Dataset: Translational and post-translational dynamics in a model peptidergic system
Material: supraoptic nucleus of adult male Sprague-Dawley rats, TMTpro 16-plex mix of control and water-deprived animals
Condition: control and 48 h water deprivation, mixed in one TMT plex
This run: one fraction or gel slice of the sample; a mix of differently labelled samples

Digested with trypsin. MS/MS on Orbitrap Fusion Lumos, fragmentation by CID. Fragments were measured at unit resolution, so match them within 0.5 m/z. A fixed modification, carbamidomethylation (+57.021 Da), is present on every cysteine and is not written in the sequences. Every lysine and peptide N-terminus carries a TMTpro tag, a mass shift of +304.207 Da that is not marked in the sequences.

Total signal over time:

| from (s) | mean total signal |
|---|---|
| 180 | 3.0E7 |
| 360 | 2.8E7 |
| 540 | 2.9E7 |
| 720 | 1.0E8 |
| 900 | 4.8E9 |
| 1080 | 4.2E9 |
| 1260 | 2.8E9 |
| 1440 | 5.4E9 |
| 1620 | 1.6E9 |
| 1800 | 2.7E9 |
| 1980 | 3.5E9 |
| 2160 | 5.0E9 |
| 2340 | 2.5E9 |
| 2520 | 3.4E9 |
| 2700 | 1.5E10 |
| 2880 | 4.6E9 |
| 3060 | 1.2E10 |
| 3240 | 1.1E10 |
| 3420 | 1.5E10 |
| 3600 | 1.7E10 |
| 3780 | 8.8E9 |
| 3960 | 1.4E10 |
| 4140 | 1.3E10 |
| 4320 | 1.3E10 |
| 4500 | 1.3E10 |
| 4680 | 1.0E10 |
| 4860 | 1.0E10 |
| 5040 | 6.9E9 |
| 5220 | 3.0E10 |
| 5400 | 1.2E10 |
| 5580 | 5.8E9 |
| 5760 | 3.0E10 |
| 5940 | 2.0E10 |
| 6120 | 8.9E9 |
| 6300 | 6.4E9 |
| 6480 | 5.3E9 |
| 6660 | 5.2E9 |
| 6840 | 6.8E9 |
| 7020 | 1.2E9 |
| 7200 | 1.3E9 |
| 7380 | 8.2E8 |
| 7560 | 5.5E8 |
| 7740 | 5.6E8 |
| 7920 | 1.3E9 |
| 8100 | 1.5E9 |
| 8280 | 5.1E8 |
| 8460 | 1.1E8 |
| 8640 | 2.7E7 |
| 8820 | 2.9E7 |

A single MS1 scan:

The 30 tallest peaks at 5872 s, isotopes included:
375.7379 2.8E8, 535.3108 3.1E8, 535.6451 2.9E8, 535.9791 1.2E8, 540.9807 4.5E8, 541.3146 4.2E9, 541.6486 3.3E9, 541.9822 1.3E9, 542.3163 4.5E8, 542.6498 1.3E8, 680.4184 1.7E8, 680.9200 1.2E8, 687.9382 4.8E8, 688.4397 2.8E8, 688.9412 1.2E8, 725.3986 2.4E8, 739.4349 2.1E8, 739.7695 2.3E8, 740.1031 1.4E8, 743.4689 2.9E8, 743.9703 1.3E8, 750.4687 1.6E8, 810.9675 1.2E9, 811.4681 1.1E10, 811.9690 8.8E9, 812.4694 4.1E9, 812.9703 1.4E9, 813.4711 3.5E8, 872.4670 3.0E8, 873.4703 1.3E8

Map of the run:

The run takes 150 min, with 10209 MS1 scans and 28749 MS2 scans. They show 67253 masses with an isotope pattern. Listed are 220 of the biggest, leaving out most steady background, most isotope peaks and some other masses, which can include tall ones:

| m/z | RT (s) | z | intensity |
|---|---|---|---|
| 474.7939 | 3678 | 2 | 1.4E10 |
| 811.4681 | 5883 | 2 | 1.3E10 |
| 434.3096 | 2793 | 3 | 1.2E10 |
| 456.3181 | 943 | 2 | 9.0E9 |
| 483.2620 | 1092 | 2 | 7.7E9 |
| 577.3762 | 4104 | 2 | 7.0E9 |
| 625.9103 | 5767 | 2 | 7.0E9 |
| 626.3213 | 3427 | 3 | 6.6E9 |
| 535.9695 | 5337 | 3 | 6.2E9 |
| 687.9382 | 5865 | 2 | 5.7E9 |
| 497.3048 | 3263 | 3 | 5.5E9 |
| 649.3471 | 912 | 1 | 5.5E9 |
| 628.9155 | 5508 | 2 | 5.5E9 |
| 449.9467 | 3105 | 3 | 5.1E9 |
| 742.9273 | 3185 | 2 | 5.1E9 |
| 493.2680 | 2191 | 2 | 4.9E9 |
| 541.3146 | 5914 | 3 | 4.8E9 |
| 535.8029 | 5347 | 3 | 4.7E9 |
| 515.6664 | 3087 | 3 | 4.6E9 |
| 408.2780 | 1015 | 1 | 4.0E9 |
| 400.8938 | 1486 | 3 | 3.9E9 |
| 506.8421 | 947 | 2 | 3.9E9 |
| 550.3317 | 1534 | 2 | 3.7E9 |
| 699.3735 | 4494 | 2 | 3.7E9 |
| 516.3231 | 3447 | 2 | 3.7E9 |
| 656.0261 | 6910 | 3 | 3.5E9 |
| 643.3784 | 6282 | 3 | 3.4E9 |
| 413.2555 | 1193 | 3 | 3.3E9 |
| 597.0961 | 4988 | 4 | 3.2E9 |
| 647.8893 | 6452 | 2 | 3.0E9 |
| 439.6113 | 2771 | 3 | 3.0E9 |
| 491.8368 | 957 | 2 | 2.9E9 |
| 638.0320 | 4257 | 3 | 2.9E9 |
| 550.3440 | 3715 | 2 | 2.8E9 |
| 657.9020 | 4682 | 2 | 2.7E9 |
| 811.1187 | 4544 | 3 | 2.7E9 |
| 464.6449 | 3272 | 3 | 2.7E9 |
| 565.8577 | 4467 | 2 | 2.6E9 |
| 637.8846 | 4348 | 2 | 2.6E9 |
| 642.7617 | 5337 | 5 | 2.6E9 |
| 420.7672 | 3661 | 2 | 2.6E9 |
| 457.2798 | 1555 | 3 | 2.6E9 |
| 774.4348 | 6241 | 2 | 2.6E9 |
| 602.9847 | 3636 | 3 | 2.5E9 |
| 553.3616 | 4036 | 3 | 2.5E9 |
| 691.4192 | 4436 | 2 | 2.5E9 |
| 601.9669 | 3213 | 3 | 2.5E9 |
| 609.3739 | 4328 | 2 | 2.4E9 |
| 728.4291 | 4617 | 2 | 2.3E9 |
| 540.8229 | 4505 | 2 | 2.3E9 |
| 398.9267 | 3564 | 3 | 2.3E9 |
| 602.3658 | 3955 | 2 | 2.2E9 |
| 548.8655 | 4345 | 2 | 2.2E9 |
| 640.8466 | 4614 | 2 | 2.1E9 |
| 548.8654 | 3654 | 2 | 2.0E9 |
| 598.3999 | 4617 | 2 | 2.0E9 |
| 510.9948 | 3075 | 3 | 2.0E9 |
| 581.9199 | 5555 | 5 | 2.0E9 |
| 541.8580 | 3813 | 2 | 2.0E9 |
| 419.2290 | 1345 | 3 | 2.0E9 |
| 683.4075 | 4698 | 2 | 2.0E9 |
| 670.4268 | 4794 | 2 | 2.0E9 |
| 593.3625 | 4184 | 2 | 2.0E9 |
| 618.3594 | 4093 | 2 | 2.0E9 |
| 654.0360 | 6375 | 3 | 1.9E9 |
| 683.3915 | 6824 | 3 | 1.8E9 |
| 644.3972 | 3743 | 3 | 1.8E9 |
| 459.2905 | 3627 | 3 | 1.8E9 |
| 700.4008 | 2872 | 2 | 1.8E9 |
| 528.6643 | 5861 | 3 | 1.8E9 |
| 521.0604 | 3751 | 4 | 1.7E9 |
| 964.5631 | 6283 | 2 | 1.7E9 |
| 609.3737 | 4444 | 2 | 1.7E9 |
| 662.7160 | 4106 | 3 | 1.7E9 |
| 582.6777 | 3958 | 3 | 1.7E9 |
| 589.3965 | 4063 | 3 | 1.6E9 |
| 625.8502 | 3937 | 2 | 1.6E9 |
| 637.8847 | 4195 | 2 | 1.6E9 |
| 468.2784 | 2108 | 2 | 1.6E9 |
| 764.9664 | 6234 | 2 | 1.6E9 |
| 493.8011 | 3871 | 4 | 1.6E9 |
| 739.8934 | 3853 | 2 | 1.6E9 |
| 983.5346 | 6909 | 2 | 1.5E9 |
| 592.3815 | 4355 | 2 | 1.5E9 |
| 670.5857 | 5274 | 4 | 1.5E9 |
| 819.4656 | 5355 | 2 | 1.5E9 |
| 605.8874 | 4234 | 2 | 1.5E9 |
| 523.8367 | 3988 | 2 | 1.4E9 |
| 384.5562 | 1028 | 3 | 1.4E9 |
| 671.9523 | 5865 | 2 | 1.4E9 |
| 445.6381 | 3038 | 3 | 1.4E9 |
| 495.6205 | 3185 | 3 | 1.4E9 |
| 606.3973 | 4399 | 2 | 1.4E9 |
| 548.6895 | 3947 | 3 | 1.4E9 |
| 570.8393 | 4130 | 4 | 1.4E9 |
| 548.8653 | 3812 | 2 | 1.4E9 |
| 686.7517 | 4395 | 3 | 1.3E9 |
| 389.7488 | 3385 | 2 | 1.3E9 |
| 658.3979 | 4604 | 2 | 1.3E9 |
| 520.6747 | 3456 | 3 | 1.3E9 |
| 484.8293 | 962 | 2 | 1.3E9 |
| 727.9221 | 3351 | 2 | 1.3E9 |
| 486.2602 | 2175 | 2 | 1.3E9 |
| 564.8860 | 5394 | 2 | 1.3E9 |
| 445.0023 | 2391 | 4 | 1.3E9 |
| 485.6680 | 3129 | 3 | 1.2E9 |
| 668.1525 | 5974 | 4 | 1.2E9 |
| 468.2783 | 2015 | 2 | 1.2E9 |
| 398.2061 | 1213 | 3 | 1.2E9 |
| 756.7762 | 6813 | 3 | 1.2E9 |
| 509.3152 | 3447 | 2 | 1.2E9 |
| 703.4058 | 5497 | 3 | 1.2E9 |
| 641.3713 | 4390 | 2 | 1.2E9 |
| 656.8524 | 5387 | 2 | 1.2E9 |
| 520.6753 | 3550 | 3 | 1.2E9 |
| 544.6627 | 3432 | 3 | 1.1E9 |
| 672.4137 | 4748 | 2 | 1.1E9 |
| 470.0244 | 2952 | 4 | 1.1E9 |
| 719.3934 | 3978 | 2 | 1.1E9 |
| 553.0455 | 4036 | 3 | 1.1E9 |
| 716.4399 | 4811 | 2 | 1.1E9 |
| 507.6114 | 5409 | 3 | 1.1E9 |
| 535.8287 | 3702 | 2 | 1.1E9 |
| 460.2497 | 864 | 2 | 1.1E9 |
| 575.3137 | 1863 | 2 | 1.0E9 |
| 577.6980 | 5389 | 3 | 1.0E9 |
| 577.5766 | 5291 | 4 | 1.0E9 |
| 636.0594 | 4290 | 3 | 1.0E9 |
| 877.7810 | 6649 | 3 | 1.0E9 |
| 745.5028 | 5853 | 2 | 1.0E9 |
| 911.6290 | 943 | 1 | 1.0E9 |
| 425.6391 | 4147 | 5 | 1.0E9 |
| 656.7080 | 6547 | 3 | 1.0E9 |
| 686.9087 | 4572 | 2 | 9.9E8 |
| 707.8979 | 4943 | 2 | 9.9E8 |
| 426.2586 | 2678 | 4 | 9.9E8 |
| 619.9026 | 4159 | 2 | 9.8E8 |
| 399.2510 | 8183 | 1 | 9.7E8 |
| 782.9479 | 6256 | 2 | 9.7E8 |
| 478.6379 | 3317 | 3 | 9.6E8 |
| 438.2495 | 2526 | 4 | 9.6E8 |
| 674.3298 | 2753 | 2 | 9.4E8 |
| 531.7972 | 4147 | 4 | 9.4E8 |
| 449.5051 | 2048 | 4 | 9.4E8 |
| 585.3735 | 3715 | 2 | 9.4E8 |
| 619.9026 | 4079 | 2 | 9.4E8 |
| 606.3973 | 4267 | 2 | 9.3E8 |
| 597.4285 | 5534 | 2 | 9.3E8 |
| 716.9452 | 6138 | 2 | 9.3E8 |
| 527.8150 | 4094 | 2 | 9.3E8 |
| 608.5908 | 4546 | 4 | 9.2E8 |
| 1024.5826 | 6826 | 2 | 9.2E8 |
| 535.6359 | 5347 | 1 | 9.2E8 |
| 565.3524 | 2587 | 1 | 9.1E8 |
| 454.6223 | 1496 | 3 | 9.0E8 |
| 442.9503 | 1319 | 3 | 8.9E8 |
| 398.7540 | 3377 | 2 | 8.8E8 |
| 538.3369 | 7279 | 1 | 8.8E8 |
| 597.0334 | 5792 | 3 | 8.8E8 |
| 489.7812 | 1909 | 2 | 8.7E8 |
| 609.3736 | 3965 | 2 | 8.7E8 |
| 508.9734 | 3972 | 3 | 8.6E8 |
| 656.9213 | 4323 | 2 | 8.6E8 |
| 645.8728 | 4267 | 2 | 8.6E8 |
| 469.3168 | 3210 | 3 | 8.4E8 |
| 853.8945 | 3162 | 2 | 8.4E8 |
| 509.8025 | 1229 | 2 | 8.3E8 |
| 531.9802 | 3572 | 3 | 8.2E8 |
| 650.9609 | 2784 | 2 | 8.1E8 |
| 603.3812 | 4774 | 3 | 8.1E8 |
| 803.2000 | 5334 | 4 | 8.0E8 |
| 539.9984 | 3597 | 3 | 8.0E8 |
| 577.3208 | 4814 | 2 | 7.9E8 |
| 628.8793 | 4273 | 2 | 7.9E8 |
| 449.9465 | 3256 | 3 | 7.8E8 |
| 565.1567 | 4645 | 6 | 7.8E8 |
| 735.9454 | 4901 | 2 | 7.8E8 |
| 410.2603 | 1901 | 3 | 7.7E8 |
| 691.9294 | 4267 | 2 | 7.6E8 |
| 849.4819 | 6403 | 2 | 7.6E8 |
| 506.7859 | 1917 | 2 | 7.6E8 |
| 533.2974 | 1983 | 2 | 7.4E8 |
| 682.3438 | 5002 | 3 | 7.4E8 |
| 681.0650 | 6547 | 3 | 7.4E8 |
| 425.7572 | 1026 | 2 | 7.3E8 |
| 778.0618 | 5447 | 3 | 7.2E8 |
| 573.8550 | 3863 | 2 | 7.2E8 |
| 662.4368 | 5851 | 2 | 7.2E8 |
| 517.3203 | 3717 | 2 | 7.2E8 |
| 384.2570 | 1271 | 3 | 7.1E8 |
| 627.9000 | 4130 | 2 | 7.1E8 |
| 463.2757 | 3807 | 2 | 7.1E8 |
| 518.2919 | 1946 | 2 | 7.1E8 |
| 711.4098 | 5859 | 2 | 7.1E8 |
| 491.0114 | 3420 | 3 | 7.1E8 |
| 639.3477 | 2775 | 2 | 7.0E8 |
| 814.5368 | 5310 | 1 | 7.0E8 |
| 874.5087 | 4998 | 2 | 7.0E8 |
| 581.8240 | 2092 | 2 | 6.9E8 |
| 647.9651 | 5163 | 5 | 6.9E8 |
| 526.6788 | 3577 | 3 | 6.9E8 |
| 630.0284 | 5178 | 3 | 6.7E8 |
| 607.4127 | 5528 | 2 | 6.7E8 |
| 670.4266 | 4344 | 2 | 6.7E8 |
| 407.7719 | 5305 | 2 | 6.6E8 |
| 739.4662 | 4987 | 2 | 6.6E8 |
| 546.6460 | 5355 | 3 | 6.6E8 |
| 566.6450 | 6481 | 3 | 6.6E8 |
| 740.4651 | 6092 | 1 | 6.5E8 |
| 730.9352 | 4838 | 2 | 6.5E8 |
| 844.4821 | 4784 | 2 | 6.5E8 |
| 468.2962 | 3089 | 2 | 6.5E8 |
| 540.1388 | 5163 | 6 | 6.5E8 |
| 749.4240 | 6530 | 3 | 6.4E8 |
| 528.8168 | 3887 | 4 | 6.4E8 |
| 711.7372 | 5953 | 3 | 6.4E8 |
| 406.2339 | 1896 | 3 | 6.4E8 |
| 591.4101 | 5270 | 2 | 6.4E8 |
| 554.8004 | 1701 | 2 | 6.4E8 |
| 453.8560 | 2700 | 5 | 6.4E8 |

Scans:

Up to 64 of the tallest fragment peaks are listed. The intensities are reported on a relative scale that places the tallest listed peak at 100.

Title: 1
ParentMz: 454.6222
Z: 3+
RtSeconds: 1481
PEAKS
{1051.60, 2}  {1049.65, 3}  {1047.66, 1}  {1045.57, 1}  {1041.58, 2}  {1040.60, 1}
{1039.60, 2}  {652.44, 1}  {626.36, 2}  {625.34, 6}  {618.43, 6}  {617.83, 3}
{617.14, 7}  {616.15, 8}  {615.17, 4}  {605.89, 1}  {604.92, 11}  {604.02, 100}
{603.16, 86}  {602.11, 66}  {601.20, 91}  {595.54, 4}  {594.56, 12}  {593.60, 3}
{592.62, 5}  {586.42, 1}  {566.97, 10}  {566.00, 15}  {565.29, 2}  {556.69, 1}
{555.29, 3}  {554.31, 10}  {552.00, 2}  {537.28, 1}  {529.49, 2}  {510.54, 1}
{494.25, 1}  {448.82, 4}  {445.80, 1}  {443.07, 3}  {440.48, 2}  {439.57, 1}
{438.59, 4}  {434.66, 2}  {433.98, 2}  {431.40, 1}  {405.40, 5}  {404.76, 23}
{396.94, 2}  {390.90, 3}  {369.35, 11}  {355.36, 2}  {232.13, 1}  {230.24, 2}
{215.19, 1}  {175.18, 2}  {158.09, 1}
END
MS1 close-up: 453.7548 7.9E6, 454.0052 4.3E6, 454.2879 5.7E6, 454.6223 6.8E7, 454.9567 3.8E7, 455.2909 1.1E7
Putative peptide: KAPPQGR
Reliability: strong
Also possible: nothing close
Source protein: Vesicle-fusing ATPase (Nsf, Q9QUL6)
Fragment assignments: 369.35: b1²⁺ | 404.76: b2²⁺ | 448.82: prec-H2O³⁺ | 554.31: y5 | 555.29: y5 iso1 | 566.00: b5²⁺ | 594.56: b6²⁺ | 625.34: y6 | 626.36: y6 iso1

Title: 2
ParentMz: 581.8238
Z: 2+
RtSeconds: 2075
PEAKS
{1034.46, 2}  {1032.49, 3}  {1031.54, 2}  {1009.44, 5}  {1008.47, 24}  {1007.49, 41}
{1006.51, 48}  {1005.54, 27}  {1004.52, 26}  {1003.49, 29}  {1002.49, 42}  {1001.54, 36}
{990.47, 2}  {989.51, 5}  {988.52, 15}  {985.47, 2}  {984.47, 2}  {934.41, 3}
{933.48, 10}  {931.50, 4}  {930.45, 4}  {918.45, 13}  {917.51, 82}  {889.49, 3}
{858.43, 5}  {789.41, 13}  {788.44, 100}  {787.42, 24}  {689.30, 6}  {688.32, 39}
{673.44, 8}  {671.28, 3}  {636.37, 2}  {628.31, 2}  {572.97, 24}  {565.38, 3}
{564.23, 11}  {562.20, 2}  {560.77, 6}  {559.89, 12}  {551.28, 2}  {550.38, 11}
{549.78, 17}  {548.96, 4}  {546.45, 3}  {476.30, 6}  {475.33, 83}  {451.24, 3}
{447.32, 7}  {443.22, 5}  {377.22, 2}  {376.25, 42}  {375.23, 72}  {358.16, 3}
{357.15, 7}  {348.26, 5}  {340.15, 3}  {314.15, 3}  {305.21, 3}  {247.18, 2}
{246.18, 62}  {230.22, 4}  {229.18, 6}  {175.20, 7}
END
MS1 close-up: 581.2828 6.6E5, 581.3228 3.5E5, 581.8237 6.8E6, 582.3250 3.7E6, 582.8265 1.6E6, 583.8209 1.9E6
Putative peptide: AVPTDEAR
Reliability: very strong
Also possible: nothing close
Source protein: Ras-related protein Rab-11A (Rab11a, P62494) (or a close relative)
Fragment assignments: 175.20: y1 | 229.18: y2-NH3 | 246.18: y2 | 348.26: a1 | 357.15: y3-H2O | 375.23: y3 | 447.32: a2 | 475.33: b2 | 476.30: b2 iso1 | 572.97: prec-H2O²⁺ | 671.28: y6-NH3 | 673.44: b4 | 688.32: y6 | 689.30: y6 iso1 | 787.42: y7 | 788.44: b5 | 789.41: b5 iso1 | 889.49: a6 | 917.51: b6 | 918.45: b6 iso1 | 988.52: b7 | 989.51: b7 iso1

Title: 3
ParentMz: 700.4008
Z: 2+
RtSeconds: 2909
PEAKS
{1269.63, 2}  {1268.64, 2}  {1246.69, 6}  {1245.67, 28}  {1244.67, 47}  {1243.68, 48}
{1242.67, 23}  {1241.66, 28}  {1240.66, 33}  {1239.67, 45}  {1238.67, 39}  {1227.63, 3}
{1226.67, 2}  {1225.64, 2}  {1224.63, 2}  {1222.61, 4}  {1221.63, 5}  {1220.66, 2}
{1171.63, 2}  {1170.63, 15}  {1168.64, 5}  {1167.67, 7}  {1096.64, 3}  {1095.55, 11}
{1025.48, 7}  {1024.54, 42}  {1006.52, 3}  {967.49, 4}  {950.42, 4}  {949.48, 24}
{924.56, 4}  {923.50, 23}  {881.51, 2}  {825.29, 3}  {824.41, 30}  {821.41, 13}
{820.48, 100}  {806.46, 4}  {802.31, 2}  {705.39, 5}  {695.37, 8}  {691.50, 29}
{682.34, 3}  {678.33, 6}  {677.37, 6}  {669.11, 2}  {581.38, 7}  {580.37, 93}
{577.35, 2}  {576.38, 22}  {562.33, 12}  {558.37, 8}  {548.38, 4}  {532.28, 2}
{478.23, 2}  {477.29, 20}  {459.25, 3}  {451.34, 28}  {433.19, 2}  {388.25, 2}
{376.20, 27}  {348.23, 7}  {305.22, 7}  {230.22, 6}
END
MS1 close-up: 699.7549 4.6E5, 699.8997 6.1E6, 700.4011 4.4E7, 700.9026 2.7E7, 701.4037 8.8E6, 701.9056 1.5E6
Putative peptide: ATVEDEK
Reliability: very strong
Also possible: nothing close
Source protein: Heat shock cognate 71 kDa protein (Hspa8, P63018)
Fragment assignments: 348.23: a1 | 376.20: b1 | 451.34: y1 | 459.25: b2-H2O | 477.29: b2 | 478.23: b2 iso1 | 548.38: a3 | 558.37: b3-H2O | 562.33: y2-H2O | 576.38: b3 | 577.35: b3 iso1 | 580.37: y2 | 581.38: y2 iso1 | 691.50: prec-H2O²⁺ | 695.37: y3 | 705.39: b4 | 806.46: y4-H2O | 820.48: b5 | 821.41: b5 iso1 | 824.41: y4 | 825.29: y4 iso1 | 923.50: y5 | 924.56: y5 iso1 | 949.48: b6 | 950.42: b6 iso1 | 1006.52: y6-H2O | 1024.54: y6 | 1025.48: y6 iso1

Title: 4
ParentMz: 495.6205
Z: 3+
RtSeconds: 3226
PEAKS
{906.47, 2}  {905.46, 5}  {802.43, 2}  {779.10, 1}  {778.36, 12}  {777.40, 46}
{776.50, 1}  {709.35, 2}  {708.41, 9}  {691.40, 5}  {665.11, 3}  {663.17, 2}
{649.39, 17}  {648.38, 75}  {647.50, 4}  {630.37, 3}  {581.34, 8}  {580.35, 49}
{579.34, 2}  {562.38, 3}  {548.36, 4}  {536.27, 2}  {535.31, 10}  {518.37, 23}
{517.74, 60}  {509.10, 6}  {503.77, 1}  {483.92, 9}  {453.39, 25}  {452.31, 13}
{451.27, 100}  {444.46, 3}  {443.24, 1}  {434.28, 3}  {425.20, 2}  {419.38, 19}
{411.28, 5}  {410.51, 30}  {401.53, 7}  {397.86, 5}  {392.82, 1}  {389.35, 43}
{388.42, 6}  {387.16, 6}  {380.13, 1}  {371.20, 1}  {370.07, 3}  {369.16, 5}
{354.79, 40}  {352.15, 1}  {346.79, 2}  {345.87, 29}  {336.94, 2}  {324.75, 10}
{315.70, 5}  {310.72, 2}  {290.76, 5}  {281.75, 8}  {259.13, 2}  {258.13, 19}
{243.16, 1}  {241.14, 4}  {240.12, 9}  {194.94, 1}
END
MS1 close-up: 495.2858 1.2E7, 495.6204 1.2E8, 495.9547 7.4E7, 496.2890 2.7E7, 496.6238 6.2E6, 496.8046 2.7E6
Putative peptide: ETIEQEK
Reliability: very strong
Also possible: nothing close
Source protein: Syntaxin-1B (Stx1b, A0A8I5Y9T5) (or a close relative)
Fragment assignments: 290.76: y2²⁺ | 324.75: b3²⁺ | 354.79: y3²⁺ | 389.35: b4²⁺ | 419.38: y4²⁺ | 451.27: y1 | 452.31: y1 iso1 | 453.39: b5²⁺ | 517.74: b6²⁺ | 535.31: b2 | 536.27: b2 iso1 | 562.38: y2-H2O | 580.35: y2 | 581.34: y2 iso1 | 630.37: b3-H2O | 648.38: b3 | 649.39: b3 iso1 | 691.40: y3-NH3 | 708.41: y3 | 709.35: y3 iso1 | 777.40: b4 | 778.36: b4 iso1 | 905.46: b5 | 906.47: b5 iso1

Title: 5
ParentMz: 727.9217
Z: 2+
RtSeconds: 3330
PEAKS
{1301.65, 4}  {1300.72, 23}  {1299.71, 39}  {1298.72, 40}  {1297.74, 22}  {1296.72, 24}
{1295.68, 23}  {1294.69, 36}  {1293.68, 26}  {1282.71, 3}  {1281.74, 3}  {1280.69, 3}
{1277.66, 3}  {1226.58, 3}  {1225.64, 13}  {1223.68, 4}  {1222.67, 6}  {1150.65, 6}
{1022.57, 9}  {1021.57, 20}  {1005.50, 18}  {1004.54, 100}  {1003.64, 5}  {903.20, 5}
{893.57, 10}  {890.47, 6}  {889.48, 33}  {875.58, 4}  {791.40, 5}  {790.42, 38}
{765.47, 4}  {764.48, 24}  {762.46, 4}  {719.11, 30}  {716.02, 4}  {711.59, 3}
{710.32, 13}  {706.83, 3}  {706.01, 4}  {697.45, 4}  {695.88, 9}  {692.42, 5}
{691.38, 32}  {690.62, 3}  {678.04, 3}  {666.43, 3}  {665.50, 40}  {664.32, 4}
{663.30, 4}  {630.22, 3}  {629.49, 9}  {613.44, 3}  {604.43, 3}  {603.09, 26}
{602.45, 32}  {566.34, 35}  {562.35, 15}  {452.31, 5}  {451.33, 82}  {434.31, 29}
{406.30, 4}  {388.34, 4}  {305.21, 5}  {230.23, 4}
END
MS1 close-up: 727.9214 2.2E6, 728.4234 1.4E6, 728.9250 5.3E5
Putative peptide: EQEVVDK
Reliability: very strong
Also possible: nothing close
Source protein: Protein S100-B (S100b, P04631)
Fragment assignments: 406.30: a1 | 434.31: b1 | 451.33: y1 | 452.31: y1 iso1 | 562.35: b2 | 566.34: y2 | 663.30: a3 | 665.50: y3 | 666.43: y3 iso1 | 691.38: b3 | 692.42: b3 iso1 | 719.11: prec-H2O²⁺ | 762.46: a4 | 764.48: y4 | 765.47: y4 iso1 | 790.42: b4 | 791.40: b4 iso1 | 875.58: y5-H2O | 889.48: b5 | 890.47: b5 iso1 | 893.57: y5 | 1003.64: y6-H2O | 1004.54: b6 | 1005.50: b6 iso1 | 1021.57: y6 | 1022.57: y6 iso1

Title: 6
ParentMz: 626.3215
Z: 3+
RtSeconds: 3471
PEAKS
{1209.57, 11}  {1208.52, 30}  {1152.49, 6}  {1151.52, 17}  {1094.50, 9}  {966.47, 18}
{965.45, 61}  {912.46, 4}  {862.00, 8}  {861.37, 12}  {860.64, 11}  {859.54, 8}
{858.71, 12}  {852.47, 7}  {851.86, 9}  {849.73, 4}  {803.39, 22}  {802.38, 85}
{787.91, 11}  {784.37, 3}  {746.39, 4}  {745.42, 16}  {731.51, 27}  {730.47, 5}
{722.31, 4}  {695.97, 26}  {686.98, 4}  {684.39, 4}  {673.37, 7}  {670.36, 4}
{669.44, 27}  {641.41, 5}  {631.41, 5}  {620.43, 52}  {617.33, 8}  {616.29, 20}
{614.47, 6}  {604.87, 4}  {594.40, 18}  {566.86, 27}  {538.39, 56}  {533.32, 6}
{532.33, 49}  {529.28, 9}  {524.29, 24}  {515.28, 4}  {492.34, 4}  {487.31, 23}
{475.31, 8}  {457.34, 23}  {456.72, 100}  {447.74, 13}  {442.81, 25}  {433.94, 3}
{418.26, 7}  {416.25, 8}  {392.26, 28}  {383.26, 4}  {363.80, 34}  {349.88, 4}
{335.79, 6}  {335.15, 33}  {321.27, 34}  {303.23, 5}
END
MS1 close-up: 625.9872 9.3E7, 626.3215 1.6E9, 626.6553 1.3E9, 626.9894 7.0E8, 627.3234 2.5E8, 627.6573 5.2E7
Putative peptide: IGGHGGEYGEEALQR
Reliability: very strong
Also possible: nothing close
Source protein: Hemoglobin subunit alpha-1/2 (Hba1, P01946) (or a close relative)
Fragment assignments: 303.23: y2 | 335.15: b4²⁺ | 363.80: b5²⁺ | 392.26: b6²⁺ | 416.25: y3 | 418.26: b1 | 447.74: b7-H2O²⁺ | 456.72: b7²⁺ | 457.34: b2-H2O | 475.31: b2 | 487.31: y4 | 529.28: b8-H2O²⁺ | 532.33: b3 | 533.32: b3 iso1 | 538.39: b8²⁺ | 566.86: b9²⁺ | 604.87: y11²⁺ | 616.29: y5 | 617.33: y5 iso1 | 620.43: prec-H2O³⁺ | 631.41: b10²⁺ | 641.41: a4 | 669.44: b4 | 670.36: b4 iso1 | 673.37: y12²⁺ | 686.98: b11-H2O²⁺ | 695.97: b11²⁺ | 730.47: y14²⁺ | 731.51: b12²⁺ | 745.42: y6 | 746.39: y6 iso1 | 784.37: y7-H2O | 787.91: b13²⁺ | 802.38: y7 | 803.39: y7 iso1 | 851.86: b14²⁺ | 912.46: b7 | 965.45: y8 | 966.47: y8 iso1 | 1094.50: y9 | 1151.52: y10 | 1152.49: y10 iso1 | 1208.52: y11 | 1209.57: y11 iso1

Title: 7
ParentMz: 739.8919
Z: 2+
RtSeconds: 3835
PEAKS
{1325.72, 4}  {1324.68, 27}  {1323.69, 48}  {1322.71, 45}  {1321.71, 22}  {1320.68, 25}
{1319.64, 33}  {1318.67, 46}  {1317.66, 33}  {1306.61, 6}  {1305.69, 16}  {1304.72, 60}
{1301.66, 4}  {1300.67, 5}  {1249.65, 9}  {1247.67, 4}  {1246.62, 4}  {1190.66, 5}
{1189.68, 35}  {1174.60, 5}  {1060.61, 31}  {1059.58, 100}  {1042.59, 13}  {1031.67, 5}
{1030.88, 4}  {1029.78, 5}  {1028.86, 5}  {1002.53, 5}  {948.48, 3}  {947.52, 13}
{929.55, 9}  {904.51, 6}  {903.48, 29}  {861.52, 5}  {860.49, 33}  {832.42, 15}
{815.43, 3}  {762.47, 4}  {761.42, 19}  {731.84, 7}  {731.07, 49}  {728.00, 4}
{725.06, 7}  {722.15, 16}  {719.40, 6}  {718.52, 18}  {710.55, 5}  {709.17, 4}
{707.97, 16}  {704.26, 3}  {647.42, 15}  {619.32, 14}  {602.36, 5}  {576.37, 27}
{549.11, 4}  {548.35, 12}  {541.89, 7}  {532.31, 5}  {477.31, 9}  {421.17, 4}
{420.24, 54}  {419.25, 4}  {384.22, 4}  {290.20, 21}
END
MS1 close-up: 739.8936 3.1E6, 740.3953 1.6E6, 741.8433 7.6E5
Putative peptide: DGVANVSIEDR
Reliability: very strong
Also possible: nothing close
Source protein: Superoxide dismutase [Cu-Zn] (Sod1, P07632)
Fragment assignments: 290.20: y2 | 419.25: y3 | 420.24: b1 | 421.17: b1 iso1 | 477.31: b2 | 532.31: y4 | 548.35: a3 | 576.37: b3 | 602.36: y5-NH3 | 619.32: y5 | 647.42: b4 | 718.52: y6 | 719.40: y6 iso1 | 731.07: prec-H2O²⁺ | 761.42: b5 | 762.47: b5 iso1 | 815.43: y7-NH3 | 832.42: y7 | 860.49: b6 | 861.52: b6 iso1 | 903.48: y8 | 904.51: y8 iso1 | 929.55: b7-H2O | 947.52: b7 | 948.48: b7 iso1 | 1002.53: y9 | 1042.59: b8-H2O or y10-NH3 | 1059.58: y10 | 1189.68: b9 | 1190.66: b9 iso1 | 1304.72: b10 | 1305.69: b10 iso1

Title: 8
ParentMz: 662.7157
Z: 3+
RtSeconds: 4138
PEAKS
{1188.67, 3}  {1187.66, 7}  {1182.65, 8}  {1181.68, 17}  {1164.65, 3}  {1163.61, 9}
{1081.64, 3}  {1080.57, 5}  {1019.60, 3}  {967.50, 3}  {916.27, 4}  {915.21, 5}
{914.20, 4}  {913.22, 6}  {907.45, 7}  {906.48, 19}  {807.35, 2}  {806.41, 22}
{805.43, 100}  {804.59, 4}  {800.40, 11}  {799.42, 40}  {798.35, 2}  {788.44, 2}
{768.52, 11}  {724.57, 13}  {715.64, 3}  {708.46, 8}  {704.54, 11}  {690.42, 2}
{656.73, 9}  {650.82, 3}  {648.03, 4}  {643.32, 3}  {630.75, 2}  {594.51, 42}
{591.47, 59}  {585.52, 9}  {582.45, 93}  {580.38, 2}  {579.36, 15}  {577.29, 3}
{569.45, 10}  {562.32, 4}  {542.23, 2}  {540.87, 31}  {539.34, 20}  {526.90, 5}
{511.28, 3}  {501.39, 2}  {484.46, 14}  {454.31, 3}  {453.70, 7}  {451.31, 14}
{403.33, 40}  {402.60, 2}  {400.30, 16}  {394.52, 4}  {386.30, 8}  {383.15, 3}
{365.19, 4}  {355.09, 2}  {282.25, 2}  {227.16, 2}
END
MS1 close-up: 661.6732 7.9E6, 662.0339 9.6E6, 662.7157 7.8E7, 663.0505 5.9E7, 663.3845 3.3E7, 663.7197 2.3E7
Putative peptide: PHPYPALTPEQK
Reliability: very strong
Also possible: nothing close
Source protein: Fructose-bisphosphate aldolase A (Aldoa, P05065)
Fragment assignments: 400.30: b4²⁺ | 403.33: y4²⁺ | 451.31: y1 | 484.46: b6²⁺ | 511.28: a2 | 539.34: b2 | 540.87: b7²⁺ | 562.32: y2-NH3 | 579.36: y2 | 580.38: y2 iso1 | 582.45: b8-H2O²⁺ | 585.52: y8-H2O²⁺ | 591.47: b8²⁺ | 594.51: y8²⁺ | 656.73: prec-H2O³⁺ | 690.42: y3-H2O | 704.54: b10²⁺ | 708.46: y3 | 724.57: y10²⁺ | 768.52: b11²⁺ | 788.44: y4-NH3 | 799.42: b4 | 800.40: b4 iso1 | 805.43: y4 | 806.41: y4 iso1 | 906.48: y5 | 907.45: y5 iso1 | 967.50: b6 | 1019.60: y6 | 1080.57: b7 | 1081.64: b7 iso1 | 1163.61: b8-H2O | 1164.65: b8-H2O iso1 | 1181.68: b8 | 1182.65: b8 iso1 | 1187.66: y8 | 1188.67: y8 iso1

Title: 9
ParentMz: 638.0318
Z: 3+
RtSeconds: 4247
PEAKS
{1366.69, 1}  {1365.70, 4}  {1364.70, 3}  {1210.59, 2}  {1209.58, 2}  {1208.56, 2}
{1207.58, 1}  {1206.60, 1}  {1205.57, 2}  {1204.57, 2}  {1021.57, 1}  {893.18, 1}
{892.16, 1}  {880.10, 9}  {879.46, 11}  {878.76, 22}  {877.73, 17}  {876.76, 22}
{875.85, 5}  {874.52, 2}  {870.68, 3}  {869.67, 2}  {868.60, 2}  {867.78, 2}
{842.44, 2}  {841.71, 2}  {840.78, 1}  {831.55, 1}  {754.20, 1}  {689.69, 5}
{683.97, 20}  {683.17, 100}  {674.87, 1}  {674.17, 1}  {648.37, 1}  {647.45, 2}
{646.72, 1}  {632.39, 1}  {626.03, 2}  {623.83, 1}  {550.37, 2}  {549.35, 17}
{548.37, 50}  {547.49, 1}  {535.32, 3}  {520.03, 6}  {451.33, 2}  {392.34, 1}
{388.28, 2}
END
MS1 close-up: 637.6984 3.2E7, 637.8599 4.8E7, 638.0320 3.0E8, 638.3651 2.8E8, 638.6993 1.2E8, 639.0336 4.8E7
Putative peptide: TEISFRPNDPK
Reliability: very strong
Also possible: nothing close
Source protein: Sodium/potassium-transporting ATPase subunit beta-1 (Atp1b1, P07340)
Fragment assignments: 520.03: b6²⁺ | 535.32: b2 | 548.37: y2 | 549.35: y2 iso1 | 683.17: b9²⁺ | 689.69: y9²⁺ | 874.52: y5 | 1364.70: b9

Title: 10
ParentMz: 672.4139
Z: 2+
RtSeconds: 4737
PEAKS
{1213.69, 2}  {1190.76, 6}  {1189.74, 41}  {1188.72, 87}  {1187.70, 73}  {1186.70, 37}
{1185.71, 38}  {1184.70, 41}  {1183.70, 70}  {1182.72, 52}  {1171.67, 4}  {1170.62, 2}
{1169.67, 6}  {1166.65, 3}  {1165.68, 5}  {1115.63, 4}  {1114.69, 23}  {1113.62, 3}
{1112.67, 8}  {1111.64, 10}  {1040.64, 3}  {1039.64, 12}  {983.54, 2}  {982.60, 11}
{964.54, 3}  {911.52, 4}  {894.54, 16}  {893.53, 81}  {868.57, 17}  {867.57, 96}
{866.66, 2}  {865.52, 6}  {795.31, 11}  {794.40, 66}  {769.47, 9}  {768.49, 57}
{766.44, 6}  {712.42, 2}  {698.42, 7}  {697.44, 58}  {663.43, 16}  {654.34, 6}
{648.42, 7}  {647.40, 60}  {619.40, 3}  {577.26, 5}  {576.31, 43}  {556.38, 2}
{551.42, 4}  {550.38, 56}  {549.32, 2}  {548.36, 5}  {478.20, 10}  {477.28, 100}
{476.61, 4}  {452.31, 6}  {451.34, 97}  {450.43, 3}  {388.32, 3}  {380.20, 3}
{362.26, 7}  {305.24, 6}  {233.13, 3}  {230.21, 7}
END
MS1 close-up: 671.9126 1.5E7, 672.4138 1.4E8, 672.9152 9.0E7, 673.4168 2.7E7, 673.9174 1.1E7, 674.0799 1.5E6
Putative peptide: GDVAFVK
Reliability: very strong
Also possible: nothing close
Source protein: Serotransferrin (Tf, P12346)
Fragment assignments: 362.26: b1 | 451.34: y1 | 452.31: y1 iso1 | 477.28: b2 | 478.20: b2 iso1 | 548.36: a3 | 550.38: y2 | 551.42: y2 iso1 | 576.31: b3 | 577.26: b3 iso1 | 619.40: a4 | 647.40: b4 | 648.42: b4 iso1 | 663.43: prec-H2O²⁺ | 697.44: y3 | 698.42: y3 iso1 | 766.44: a5 | 768.49: y4 | 769.47: y4 iso1 | 794.40: b5 | 795.31: b5 iso1 | 865.52: a6 | 867.57: y5 | 868.57: y5 iso1 | 893.53: b6 | 894.54: b6 iso1 | 964.54: y6-H2O | 982.60: y6 | 983.54: y6 iso1

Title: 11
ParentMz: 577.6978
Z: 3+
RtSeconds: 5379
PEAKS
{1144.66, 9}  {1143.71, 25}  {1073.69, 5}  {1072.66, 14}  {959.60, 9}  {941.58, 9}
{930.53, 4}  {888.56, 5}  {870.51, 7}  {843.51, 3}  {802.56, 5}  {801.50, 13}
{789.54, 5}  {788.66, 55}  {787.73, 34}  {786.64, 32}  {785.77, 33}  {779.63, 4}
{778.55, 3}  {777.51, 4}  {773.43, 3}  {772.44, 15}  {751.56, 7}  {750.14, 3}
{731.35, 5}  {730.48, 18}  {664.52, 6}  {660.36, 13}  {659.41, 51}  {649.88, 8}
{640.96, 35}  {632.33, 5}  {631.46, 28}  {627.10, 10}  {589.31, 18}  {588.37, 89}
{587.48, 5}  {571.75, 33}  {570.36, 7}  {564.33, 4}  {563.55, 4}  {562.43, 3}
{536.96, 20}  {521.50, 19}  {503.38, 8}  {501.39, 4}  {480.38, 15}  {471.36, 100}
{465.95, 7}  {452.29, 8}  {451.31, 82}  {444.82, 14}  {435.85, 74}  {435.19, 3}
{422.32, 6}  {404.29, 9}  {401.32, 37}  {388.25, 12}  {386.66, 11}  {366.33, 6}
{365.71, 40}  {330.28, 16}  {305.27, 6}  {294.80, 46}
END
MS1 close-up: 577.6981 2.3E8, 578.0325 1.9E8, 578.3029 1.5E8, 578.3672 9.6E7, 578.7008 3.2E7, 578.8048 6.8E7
Putative peptide: VVAGVASALAHK
Reliability: very strong
Also possible: nothing close
Source protein: Hemoglobin subunit beta-1 (Hbb, P02091) (or a close relative)
Fragment assignments: 294.80: y2²⁺ | 330.28: y3²⁺ | 365.71: b5²⁺ | 386.66: y9³⁺ or y4²⁺ | 401.32: b6²⁺ | 404.29: b1 | 422.32: y5²⁺ | 435.85: b7-H2O²⁺ | 444.82: b7²⁺ | 451.31: y1 | 452.29: y1 iso1 | 465.95: y6²⁺ | 471.36: b8-H2O²⁺ | 480.38: b8²⁺ | 501.39: y7²⁺ | 503.38: b2 | 536.96: b9²⁺ | 571.75: prec-H2O³⁺ | 588.37: y2 | 589.31: y2 iso1 | 631.46: b4 | 632.33: b4 iso1 | 640.96: b11²⁺ | 659.41: y3 | 660.36: y3 iso1 | 664.52: y11²⁺ | 730.48: b5 | 731.35: b5 iso1 | 772.44: y4 | 773.43: y4 iso1 | 801.50: b6 | 802.56: b6 iso1 | 843.51: y5 | 870.51: b7-H2O | 888.56: b7 | 930.53: y6 | 941.58: b8-H2O | 959.60: b8 | 1072.66: b9 | 1073.69: b9 iso1 | 1143.71: b10 | 1144.66: b10 iso1

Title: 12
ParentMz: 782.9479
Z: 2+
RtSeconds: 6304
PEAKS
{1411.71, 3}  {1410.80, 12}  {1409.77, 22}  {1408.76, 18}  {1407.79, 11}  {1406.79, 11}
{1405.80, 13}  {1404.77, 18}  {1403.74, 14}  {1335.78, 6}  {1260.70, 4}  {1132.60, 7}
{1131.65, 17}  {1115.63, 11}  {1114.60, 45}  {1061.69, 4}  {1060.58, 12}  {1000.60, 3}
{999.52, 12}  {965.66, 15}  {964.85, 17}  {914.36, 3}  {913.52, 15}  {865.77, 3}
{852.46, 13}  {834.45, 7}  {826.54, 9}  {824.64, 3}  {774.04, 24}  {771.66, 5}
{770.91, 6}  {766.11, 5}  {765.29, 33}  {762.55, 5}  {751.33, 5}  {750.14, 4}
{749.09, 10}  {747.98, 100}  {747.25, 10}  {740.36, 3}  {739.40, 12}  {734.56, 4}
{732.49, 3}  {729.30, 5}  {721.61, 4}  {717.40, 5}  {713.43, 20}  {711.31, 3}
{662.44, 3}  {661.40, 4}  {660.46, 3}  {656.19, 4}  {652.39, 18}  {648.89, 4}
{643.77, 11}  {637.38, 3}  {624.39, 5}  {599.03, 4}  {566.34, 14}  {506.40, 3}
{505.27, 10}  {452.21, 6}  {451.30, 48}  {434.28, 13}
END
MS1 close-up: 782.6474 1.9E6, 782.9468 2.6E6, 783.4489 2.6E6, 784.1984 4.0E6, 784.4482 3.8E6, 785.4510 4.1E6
Putative peptide: EAFSLFDK
Reliability: very strong
Also possible: nothing close
Source protein: Calmodulin-1 (Calm1, P0DP29) (or a close relative)
Fragment assignments: 434.28: b1 | 451.30: y1 | 452.21: y1 iso1 | 505.27: b2 | 506.40: b2 iso1 | 566.34: y2 | 624.39: a3 | 652.39: b3 | 713.43: y3 | 739.40: b4 | 740.36: b4 iso1 | 774.04: prec-H2O²⁺ | 826.54: y4 | 834.45: b5-H2O | 852.46: b5 | 913.52: y5 | 914.36: y5 iso1 | 999.52: b6 | 1000.60: b6 iso1 | 1060.58: y6 | 1061.69: y6 iso1 | 1114.60: b7 | 1115.63: b7 iso1 | 1131.65: y7 | 1132.60: y7 iso1

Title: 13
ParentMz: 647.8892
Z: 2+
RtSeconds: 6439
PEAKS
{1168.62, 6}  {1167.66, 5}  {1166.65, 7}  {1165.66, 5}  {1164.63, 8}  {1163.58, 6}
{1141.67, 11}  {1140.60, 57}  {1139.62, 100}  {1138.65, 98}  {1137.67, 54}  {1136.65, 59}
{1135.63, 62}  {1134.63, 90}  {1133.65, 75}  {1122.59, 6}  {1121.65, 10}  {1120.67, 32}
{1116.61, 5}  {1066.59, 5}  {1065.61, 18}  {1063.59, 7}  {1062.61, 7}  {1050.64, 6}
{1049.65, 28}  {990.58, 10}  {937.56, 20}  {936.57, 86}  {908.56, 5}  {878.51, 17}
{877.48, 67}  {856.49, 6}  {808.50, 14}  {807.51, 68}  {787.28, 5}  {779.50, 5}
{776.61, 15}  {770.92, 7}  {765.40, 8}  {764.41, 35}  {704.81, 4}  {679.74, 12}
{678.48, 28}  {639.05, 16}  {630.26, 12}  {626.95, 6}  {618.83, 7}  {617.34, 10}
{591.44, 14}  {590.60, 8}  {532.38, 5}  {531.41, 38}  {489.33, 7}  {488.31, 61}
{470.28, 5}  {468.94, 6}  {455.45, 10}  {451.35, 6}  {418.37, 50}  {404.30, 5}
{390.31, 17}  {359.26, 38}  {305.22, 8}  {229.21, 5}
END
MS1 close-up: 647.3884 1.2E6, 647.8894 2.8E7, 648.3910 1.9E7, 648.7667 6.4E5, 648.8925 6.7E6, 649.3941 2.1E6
Putative peptide: LLFEELAR
Reliability: very strong
Also possible: nothing close
Source protein: Pyruvate kinase PKM (Pkm, P11980)
Fragment assignments: 229.21: y2-NH3 | 359.26: y3 | 390.31: a1 | 418.37: b1 | 470.28: y4-H2O | 488.31: y4 | 489.33: y4 iso1 | 531.41: b2 | 532.38: b2 iso1 | 617.34: y5 | 639.05: prec-H2O²⁺ | 678.48: b3 | 764.41: y6 | 765.40: y6 iso1 | 779.50: a4 | 807.51: b4 | 808.50: b4 iso1 | 877.48: y7 | 878.51: y7 iso1 | 908.56: a5 | 936.57: b5 | 937.56: b5 iso1 | 1049.65: b6 | 1050.64: b6 iso1 | 1120.67: b7 | 1121.65: b7 iso1

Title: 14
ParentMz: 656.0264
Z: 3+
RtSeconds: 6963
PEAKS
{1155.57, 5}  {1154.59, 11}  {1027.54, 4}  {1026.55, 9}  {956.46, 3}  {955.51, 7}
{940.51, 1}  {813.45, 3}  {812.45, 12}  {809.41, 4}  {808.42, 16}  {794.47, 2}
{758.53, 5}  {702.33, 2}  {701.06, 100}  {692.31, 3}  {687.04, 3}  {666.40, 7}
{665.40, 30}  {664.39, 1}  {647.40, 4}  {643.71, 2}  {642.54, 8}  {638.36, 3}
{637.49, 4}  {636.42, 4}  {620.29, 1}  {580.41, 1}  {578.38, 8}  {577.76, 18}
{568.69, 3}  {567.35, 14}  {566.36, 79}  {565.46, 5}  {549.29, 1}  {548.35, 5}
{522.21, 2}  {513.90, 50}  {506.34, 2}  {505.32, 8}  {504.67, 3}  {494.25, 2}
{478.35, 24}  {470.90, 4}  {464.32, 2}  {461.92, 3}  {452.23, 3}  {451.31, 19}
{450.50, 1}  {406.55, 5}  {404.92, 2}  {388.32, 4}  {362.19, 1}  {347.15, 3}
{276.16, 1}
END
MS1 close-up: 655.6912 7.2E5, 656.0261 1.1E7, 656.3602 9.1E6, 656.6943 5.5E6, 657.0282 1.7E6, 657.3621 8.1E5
Putative peptide: TVMGDFAQFVDK
Reliability: very strong
Also possible: nothing close
Source protein: Albumin (Alb, P02770)
Fragment assignments: 451.31: y1 | 452.23: y1 iso1 | 470.90: y5²⁺ | 478.35: b6²⁺ | 505.32: b2 | 506.34: b2 iso1 | 513.90: b7²⁺ | 548.35: y2-H2O | 549.29: y2-H2O iso1 | 566.36: y2 | 567.35: y2 iso1 | 577.76: b8²⁺ | 636.42: b3 | 647.40: y3-H2O | 665.40: y3 | 666.40: y3 iso1 | 701.06: b10²⁺ | 758.53: b11²⁺ | 808.42: b5 | 809.41: b5 iso1 | 812.45: y4 | 813.45: y4 iso1 | 940.51: y5 | 955.51: b6 | 956.46: b6 iso1 | 1026.55: b7 | 1027.54: b7 iso1 | 1154.59: b8 | 1155.57: b8 iso1

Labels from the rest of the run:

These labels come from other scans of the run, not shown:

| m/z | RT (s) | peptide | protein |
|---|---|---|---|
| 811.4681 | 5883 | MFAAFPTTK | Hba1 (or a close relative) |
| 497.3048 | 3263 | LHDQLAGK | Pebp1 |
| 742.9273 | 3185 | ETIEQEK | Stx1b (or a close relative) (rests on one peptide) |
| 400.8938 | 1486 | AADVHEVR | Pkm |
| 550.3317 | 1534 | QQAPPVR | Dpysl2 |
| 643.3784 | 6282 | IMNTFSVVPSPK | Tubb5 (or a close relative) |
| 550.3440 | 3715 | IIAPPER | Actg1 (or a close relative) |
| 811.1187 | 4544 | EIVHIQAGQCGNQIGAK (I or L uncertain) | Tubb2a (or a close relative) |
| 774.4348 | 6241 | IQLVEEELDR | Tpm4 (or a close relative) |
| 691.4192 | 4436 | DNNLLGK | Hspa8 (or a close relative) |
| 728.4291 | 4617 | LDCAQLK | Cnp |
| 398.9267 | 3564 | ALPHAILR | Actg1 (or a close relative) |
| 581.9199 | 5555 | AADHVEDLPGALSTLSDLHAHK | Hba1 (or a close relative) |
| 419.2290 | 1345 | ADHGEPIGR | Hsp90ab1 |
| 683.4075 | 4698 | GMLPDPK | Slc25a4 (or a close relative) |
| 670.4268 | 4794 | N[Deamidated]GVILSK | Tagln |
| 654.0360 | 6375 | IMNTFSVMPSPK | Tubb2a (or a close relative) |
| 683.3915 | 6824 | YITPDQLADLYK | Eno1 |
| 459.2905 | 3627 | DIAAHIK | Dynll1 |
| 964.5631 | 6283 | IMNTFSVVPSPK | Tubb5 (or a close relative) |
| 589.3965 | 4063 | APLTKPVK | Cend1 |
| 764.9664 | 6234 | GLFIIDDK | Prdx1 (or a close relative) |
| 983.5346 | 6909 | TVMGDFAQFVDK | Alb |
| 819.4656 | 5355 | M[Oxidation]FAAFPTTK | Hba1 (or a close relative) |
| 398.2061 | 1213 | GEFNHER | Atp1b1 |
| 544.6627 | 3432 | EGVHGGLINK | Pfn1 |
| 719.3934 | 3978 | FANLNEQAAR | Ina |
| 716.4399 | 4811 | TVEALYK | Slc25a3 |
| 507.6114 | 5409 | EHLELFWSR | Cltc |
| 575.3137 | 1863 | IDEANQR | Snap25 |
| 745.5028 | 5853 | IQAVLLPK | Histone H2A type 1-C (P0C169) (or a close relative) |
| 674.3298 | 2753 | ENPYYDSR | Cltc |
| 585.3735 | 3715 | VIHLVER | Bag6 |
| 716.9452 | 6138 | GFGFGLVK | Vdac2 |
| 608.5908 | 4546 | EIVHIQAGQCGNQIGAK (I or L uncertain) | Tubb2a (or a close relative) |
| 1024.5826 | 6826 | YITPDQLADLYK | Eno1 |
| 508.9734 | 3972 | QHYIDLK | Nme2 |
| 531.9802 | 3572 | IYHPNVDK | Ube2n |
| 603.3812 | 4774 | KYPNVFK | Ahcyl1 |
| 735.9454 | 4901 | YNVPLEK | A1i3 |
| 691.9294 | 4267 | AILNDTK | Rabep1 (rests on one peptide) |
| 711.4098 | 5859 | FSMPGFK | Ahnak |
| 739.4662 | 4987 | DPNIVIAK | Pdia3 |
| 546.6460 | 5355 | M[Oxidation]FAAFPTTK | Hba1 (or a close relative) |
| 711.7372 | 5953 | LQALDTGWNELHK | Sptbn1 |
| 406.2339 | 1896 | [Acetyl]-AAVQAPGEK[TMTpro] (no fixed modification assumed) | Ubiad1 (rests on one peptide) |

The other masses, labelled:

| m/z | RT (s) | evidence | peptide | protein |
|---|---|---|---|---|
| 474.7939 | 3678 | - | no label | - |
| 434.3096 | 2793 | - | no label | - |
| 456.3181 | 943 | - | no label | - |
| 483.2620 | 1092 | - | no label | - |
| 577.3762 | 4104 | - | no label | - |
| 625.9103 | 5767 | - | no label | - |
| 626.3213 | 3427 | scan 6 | IGGHGGEYGEEALQR | Hba1 (or a close relative) |
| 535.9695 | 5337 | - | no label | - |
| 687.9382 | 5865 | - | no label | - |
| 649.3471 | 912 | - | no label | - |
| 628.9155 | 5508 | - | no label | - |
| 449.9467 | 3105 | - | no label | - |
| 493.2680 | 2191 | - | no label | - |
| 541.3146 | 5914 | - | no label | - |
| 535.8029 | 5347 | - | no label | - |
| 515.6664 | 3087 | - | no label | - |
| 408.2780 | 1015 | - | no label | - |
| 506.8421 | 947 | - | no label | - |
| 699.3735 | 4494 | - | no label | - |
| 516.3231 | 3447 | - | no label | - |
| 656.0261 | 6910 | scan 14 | TVMGDFAQFVDK | Alb |
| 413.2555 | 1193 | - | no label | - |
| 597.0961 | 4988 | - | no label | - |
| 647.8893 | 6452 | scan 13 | LLFEELAR | Pkm |
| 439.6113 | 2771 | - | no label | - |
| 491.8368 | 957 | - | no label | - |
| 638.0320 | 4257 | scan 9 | TEISFRPNDPK | Atp1b1 |
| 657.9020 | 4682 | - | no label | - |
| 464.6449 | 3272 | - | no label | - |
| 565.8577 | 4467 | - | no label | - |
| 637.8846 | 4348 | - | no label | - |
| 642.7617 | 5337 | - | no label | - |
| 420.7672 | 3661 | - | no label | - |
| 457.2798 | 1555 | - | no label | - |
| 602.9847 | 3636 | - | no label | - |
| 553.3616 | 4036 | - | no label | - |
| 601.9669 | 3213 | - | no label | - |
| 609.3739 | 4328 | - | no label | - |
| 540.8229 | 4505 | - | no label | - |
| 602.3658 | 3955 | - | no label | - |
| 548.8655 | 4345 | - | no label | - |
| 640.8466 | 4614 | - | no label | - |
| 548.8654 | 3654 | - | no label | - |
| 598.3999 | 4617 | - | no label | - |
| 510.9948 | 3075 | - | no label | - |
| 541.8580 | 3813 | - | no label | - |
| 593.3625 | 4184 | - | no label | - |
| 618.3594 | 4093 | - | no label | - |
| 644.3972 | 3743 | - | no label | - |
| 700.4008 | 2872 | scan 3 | ATVEDEK | Hspa8 |
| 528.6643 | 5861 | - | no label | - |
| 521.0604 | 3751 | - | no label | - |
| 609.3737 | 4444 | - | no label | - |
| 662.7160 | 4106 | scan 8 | PHPYPALTPEQK | Aldoa |
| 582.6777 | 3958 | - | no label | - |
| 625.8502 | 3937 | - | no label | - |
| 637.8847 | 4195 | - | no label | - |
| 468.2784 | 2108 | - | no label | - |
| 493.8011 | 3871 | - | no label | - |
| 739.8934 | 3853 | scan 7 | DGVANVSIEDR | Sod1 |
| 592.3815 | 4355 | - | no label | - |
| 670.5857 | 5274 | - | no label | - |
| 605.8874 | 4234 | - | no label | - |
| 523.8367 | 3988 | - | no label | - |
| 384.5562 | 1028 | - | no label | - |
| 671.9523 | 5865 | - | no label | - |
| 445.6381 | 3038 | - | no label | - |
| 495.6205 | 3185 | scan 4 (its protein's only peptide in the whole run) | ETIEQEK | Stx1b (or a close relative) (rests on one peptide) |
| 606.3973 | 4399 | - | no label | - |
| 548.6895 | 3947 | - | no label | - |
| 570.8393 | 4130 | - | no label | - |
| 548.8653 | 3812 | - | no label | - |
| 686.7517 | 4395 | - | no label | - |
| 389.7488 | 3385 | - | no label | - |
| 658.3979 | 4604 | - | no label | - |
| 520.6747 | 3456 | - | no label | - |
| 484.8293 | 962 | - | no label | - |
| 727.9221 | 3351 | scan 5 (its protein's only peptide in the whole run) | EQEVVDK | S100b (rests on one peptide) |
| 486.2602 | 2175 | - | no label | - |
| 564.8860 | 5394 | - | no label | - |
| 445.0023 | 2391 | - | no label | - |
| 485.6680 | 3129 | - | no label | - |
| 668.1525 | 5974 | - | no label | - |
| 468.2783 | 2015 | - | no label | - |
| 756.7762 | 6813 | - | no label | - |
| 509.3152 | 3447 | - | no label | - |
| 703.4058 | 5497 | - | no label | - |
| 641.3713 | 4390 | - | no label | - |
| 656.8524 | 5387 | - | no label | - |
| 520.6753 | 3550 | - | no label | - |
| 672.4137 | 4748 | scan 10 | GDVAFVK | Tf |
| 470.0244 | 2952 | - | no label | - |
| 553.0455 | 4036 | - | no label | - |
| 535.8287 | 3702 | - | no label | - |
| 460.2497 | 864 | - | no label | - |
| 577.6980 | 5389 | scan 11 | VVAGVASALAHK | Hbb (or a close relative) |
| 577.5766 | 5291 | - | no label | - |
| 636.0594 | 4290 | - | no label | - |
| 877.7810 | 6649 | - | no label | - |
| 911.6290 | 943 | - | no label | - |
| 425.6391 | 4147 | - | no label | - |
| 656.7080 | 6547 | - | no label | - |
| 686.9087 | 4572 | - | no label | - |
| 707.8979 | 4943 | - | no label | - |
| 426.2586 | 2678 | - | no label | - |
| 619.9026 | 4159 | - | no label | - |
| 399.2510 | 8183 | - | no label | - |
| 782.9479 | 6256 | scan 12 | EAFSLFDK | Calm1 (or a close relative) |
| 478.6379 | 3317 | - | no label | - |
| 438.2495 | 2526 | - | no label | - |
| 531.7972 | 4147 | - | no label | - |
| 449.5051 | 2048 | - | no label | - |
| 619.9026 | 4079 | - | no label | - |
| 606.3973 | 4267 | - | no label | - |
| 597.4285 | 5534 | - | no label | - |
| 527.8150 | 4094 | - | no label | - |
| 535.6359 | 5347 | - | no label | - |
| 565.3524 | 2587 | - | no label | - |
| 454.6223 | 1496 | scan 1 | KAPPQGR | Nsf |
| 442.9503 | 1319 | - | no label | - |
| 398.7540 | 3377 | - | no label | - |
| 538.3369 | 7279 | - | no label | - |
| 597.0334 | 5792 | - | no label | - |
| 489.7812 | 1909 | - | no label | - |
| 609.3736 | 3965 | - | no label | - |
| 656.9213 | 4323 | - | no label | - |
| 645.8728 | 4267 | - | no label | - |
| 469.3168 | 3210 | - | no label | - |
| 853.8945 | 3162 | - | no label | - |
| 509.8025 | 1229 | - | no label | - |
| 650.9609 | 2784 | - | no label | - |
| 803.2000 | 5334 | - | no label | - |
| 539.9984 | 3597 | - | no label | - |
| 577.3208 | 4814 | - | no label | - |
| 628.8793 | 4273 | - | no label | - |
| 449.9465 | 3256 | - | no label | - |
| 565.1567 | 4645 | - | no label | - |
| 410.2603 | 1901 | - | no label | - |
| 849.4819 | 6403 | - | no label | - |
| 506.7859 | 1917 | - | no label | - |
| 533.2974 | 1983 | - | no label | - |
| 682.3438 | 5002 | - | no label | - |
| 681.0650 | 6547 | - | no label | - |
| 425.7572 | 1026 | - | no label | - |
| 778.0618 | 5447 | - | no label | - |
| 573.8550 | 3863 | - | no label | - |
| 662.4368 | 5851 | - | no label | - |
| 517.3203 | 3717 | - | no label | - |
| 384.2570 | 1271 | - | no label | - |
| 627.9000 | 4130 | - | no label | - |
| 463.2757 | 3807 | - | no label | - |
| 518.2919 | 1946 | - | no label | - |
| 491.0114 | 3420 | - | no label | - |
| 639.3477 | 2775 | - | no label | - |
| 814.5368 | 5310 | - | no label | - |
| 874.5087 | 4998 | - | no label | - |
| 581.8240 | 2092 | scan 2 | AVPTDEAR | Rab11a (or a close relative) |
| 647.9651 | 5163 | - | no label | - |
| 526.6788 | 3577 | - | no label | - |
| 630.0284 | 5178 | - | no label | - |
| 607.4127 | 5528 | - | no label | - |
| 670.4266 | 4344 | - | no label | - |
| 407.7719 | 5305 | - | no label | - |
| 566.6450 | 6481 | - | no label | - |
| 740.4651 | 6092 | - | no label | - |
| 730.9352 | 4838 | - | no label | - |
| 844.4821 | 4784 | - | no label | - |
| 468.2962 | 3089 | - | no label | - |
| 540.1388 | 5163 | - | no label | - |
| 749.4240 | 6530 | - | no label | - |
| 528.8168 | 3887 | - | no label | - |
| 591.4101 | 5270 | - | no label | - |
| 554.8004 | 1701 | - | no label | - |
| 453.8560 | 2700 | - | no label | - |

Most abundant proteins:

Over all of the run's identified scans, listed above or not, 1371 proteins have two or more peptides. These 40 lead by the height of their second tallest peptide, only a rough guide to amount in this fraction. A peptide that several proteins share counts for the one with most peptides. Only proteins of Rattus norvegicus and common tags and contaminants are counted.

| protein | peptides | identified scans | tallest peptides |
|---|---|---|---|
| Hemoglobin subunit alpha-1/2 (Hba1, P01946) | 24 | 77 | 1.3E10 6.6E9 2.0E9 |
| Pyruvate kinase PKM (Pkm, P11980) | 17 | 25 | 3.9E9 3.0E9 5.6E8 |
| Actin, cytoplasmic 2 (Actg1, P63259) | 21 | 34 | 2.8E9 2.3E9 1.4E9 |
| Heat shock cognate 71 kDa protein (Hspa8, P63018) | 15 | 21 | 2.5E9 1.8E9 5.5E8 |
| Sodium/potassium-transporting ATPase subunit beta-1 (Atp1b1, P07340) | 10 | 12 | 2.9E9 1.2E9 8.8E7 |
| Malate dehydrogenase, cytoplasmic (Mdh1, O88989) | 6 | 13 | 2.0E9 1.1E9 7.6E7 |
| Calmodulin-1 (Calm1, P0DP29) | 7 | 19 | 4.3E9 9.7E8 4.1E8 |
| Clathrin heavy chain 1 (Cltc, P11442) | 18 | 20 | 1.1E9 9.4E8 4.7E8 |
| Tubulin beta-2A chain (Tubb2a, P85108) (or a close relative) | 18 | 32 | 1.9E9 9.2E8 2.7E8 |
| Dynamin-1 (Dnm1, P21575) | 13 | 15 | 7.7E8 6.1E8 2.3E8 |
| 2',3'-cyclic-nucleotide 3'-phosphodiesterase (Cnp, P13233) | 10 | 12 | 2.3E9 5.8E8 1.1E8 |
| ADP/ATP translocase 1 (Slc25a4, Q05962) | 10 | 13 | 2.0E9 5.4E8 3.5E8 |
| Transitional endoplasmic reticulum ATPase (Vcp, P46462) | 7 | 8 | 4.7E8 4.6E8 2.1E8 |
| Glutamate dehydrogenase 1, mitochondrial (Glud1, P10860) | 8 | 14 | 5.3E8 4.3E8 2.6E8 |
| Alpha-1-inhibitor 3 (A1i3, P14046) | 10 | 13 | 7.8E8 4.3E8 5.3E7 |
| Spectrin beta chain (Sptbn1, A6JQC5) | 26 | 31 | 6.4E8 4.0E8 2.2E8 |
| Albumin (Alb, P02770) | 20 | 42 | 3.5E9 3.5E8 2.2E8 |
| Excitatory amino acid transporter 2 (Slc1a2, P31596) | 8 | 14 | 4.0E8 3.5E8 3.3E7 |
| Myelin basic protein (Mbp, P02688) | 14 | 24 | 4.1E8 3.3E8 2.5E8 |
| Neurofilament medium polypeptide (Nefm, P12839) | 8 | 14 | 4.4E8 3.3E8 9.3E7 |
| Heterogeneous nuclear ribonucleoproteins A2/B1 (Hnrnpa2b1, A7VJC2) | 8 | 16 | 4.5E8 3.2E8 8.9E7 |
| Synapsin-1 (Syn1, P09951) | 16 | 17 | 5.5E8 3.0E8 2.8E7 |
| Sodium/potassium-transporting ATPase subunit alpha-2 (Atp1a2, P06686) | 5 | 5 | 3.9E8 2.9E8 1.8E8 |
| Immunoglobulin superfamily member 8 (Igsf8, A0A8I6ANQ3) | 4 | 4 | 3.8E8 2.9E8 3.9E7 |
| Ras-related protein Rab-10 (Rab10, P35281) | 2 | 2 | 5.4E8 2.9E8 |
| Elongation factor 2 (Eef2, P05197) | 12 | 13 | 3.1E8 2.8E8 4.0E7 |
| Spectrin alpha chain, non-erythrocytic 1 (Sptan1, P16086) | 29 | 29 | 6.1E8 2.6E8 2.5E8 |
| Sodium/potassium-transporting ATPase subunit alpha-3 (Atp1a3, P06687) | 25 | 30 | 5.5E8 2.4E8 1.5E8 |
| S-adenosylhomocysteine hydrolase-like protein 1 (Ahcyl1, B5DFN2) | 7 | 7 | 8.1E8 2.4E8 4.8E7 |
| Calcium/calmodulin-dependent protein kinase type II subunit alpha (Camk2a, P11275) | 5 | 6 | 4.9E8 2.4E8 5.9E7 |
| Vesicle-fusing ATPase (Nsf, Q9QUL6) | 7 | 8 | 9.0E8 2.3E8 1.3E8 |
| Fumarate hydratase, mitochondrial (Fh, P14408) | 3 | 3 | 5.2E8 2.3E8 3.7E6 |
| Microtubule-associated protein 6 (Map6, Q63560) | 11 | 11 | 5.6E8 2.2E8 8.7E7 |
| Hypoxanthine-guanine phosphoribosyltransferase (Hprt1, P27605) | 4 | 4 | 3.2E8 2.2E8 8.8E6 |
| Microtubule-associated protein 1A (Map1a, P34926) | 16 | 18 | 2.4E8 2.1E8 2.0E8 |
| Cytoplasmic dynein 1 heavy chain 1 (Dync1h1, P38650) | 17 | 19 | 2.9E8 2.0E8 8.9E7 |
| Histone H2A type 1-C (P0C169) (or a close relative) | 5 | 5 | 1.0E9 2.0E8 1.0E8 |
| Tenascin-R (Tnr, Q05546) | 5 | 5 | 2.7E8 2.0E8 4.0E6 |
| Trifunctional enzyme subunit beta, mitochondrial (Hadhb, Q60587) | 4 | 4 | 2.6E8 2.0E8 1.2E7 |
| T-complex protein 1 subunit zeta (Cct6a, F7ELS2) | 3 | 3 | 2.8E8 1.9E8 9.3E6 |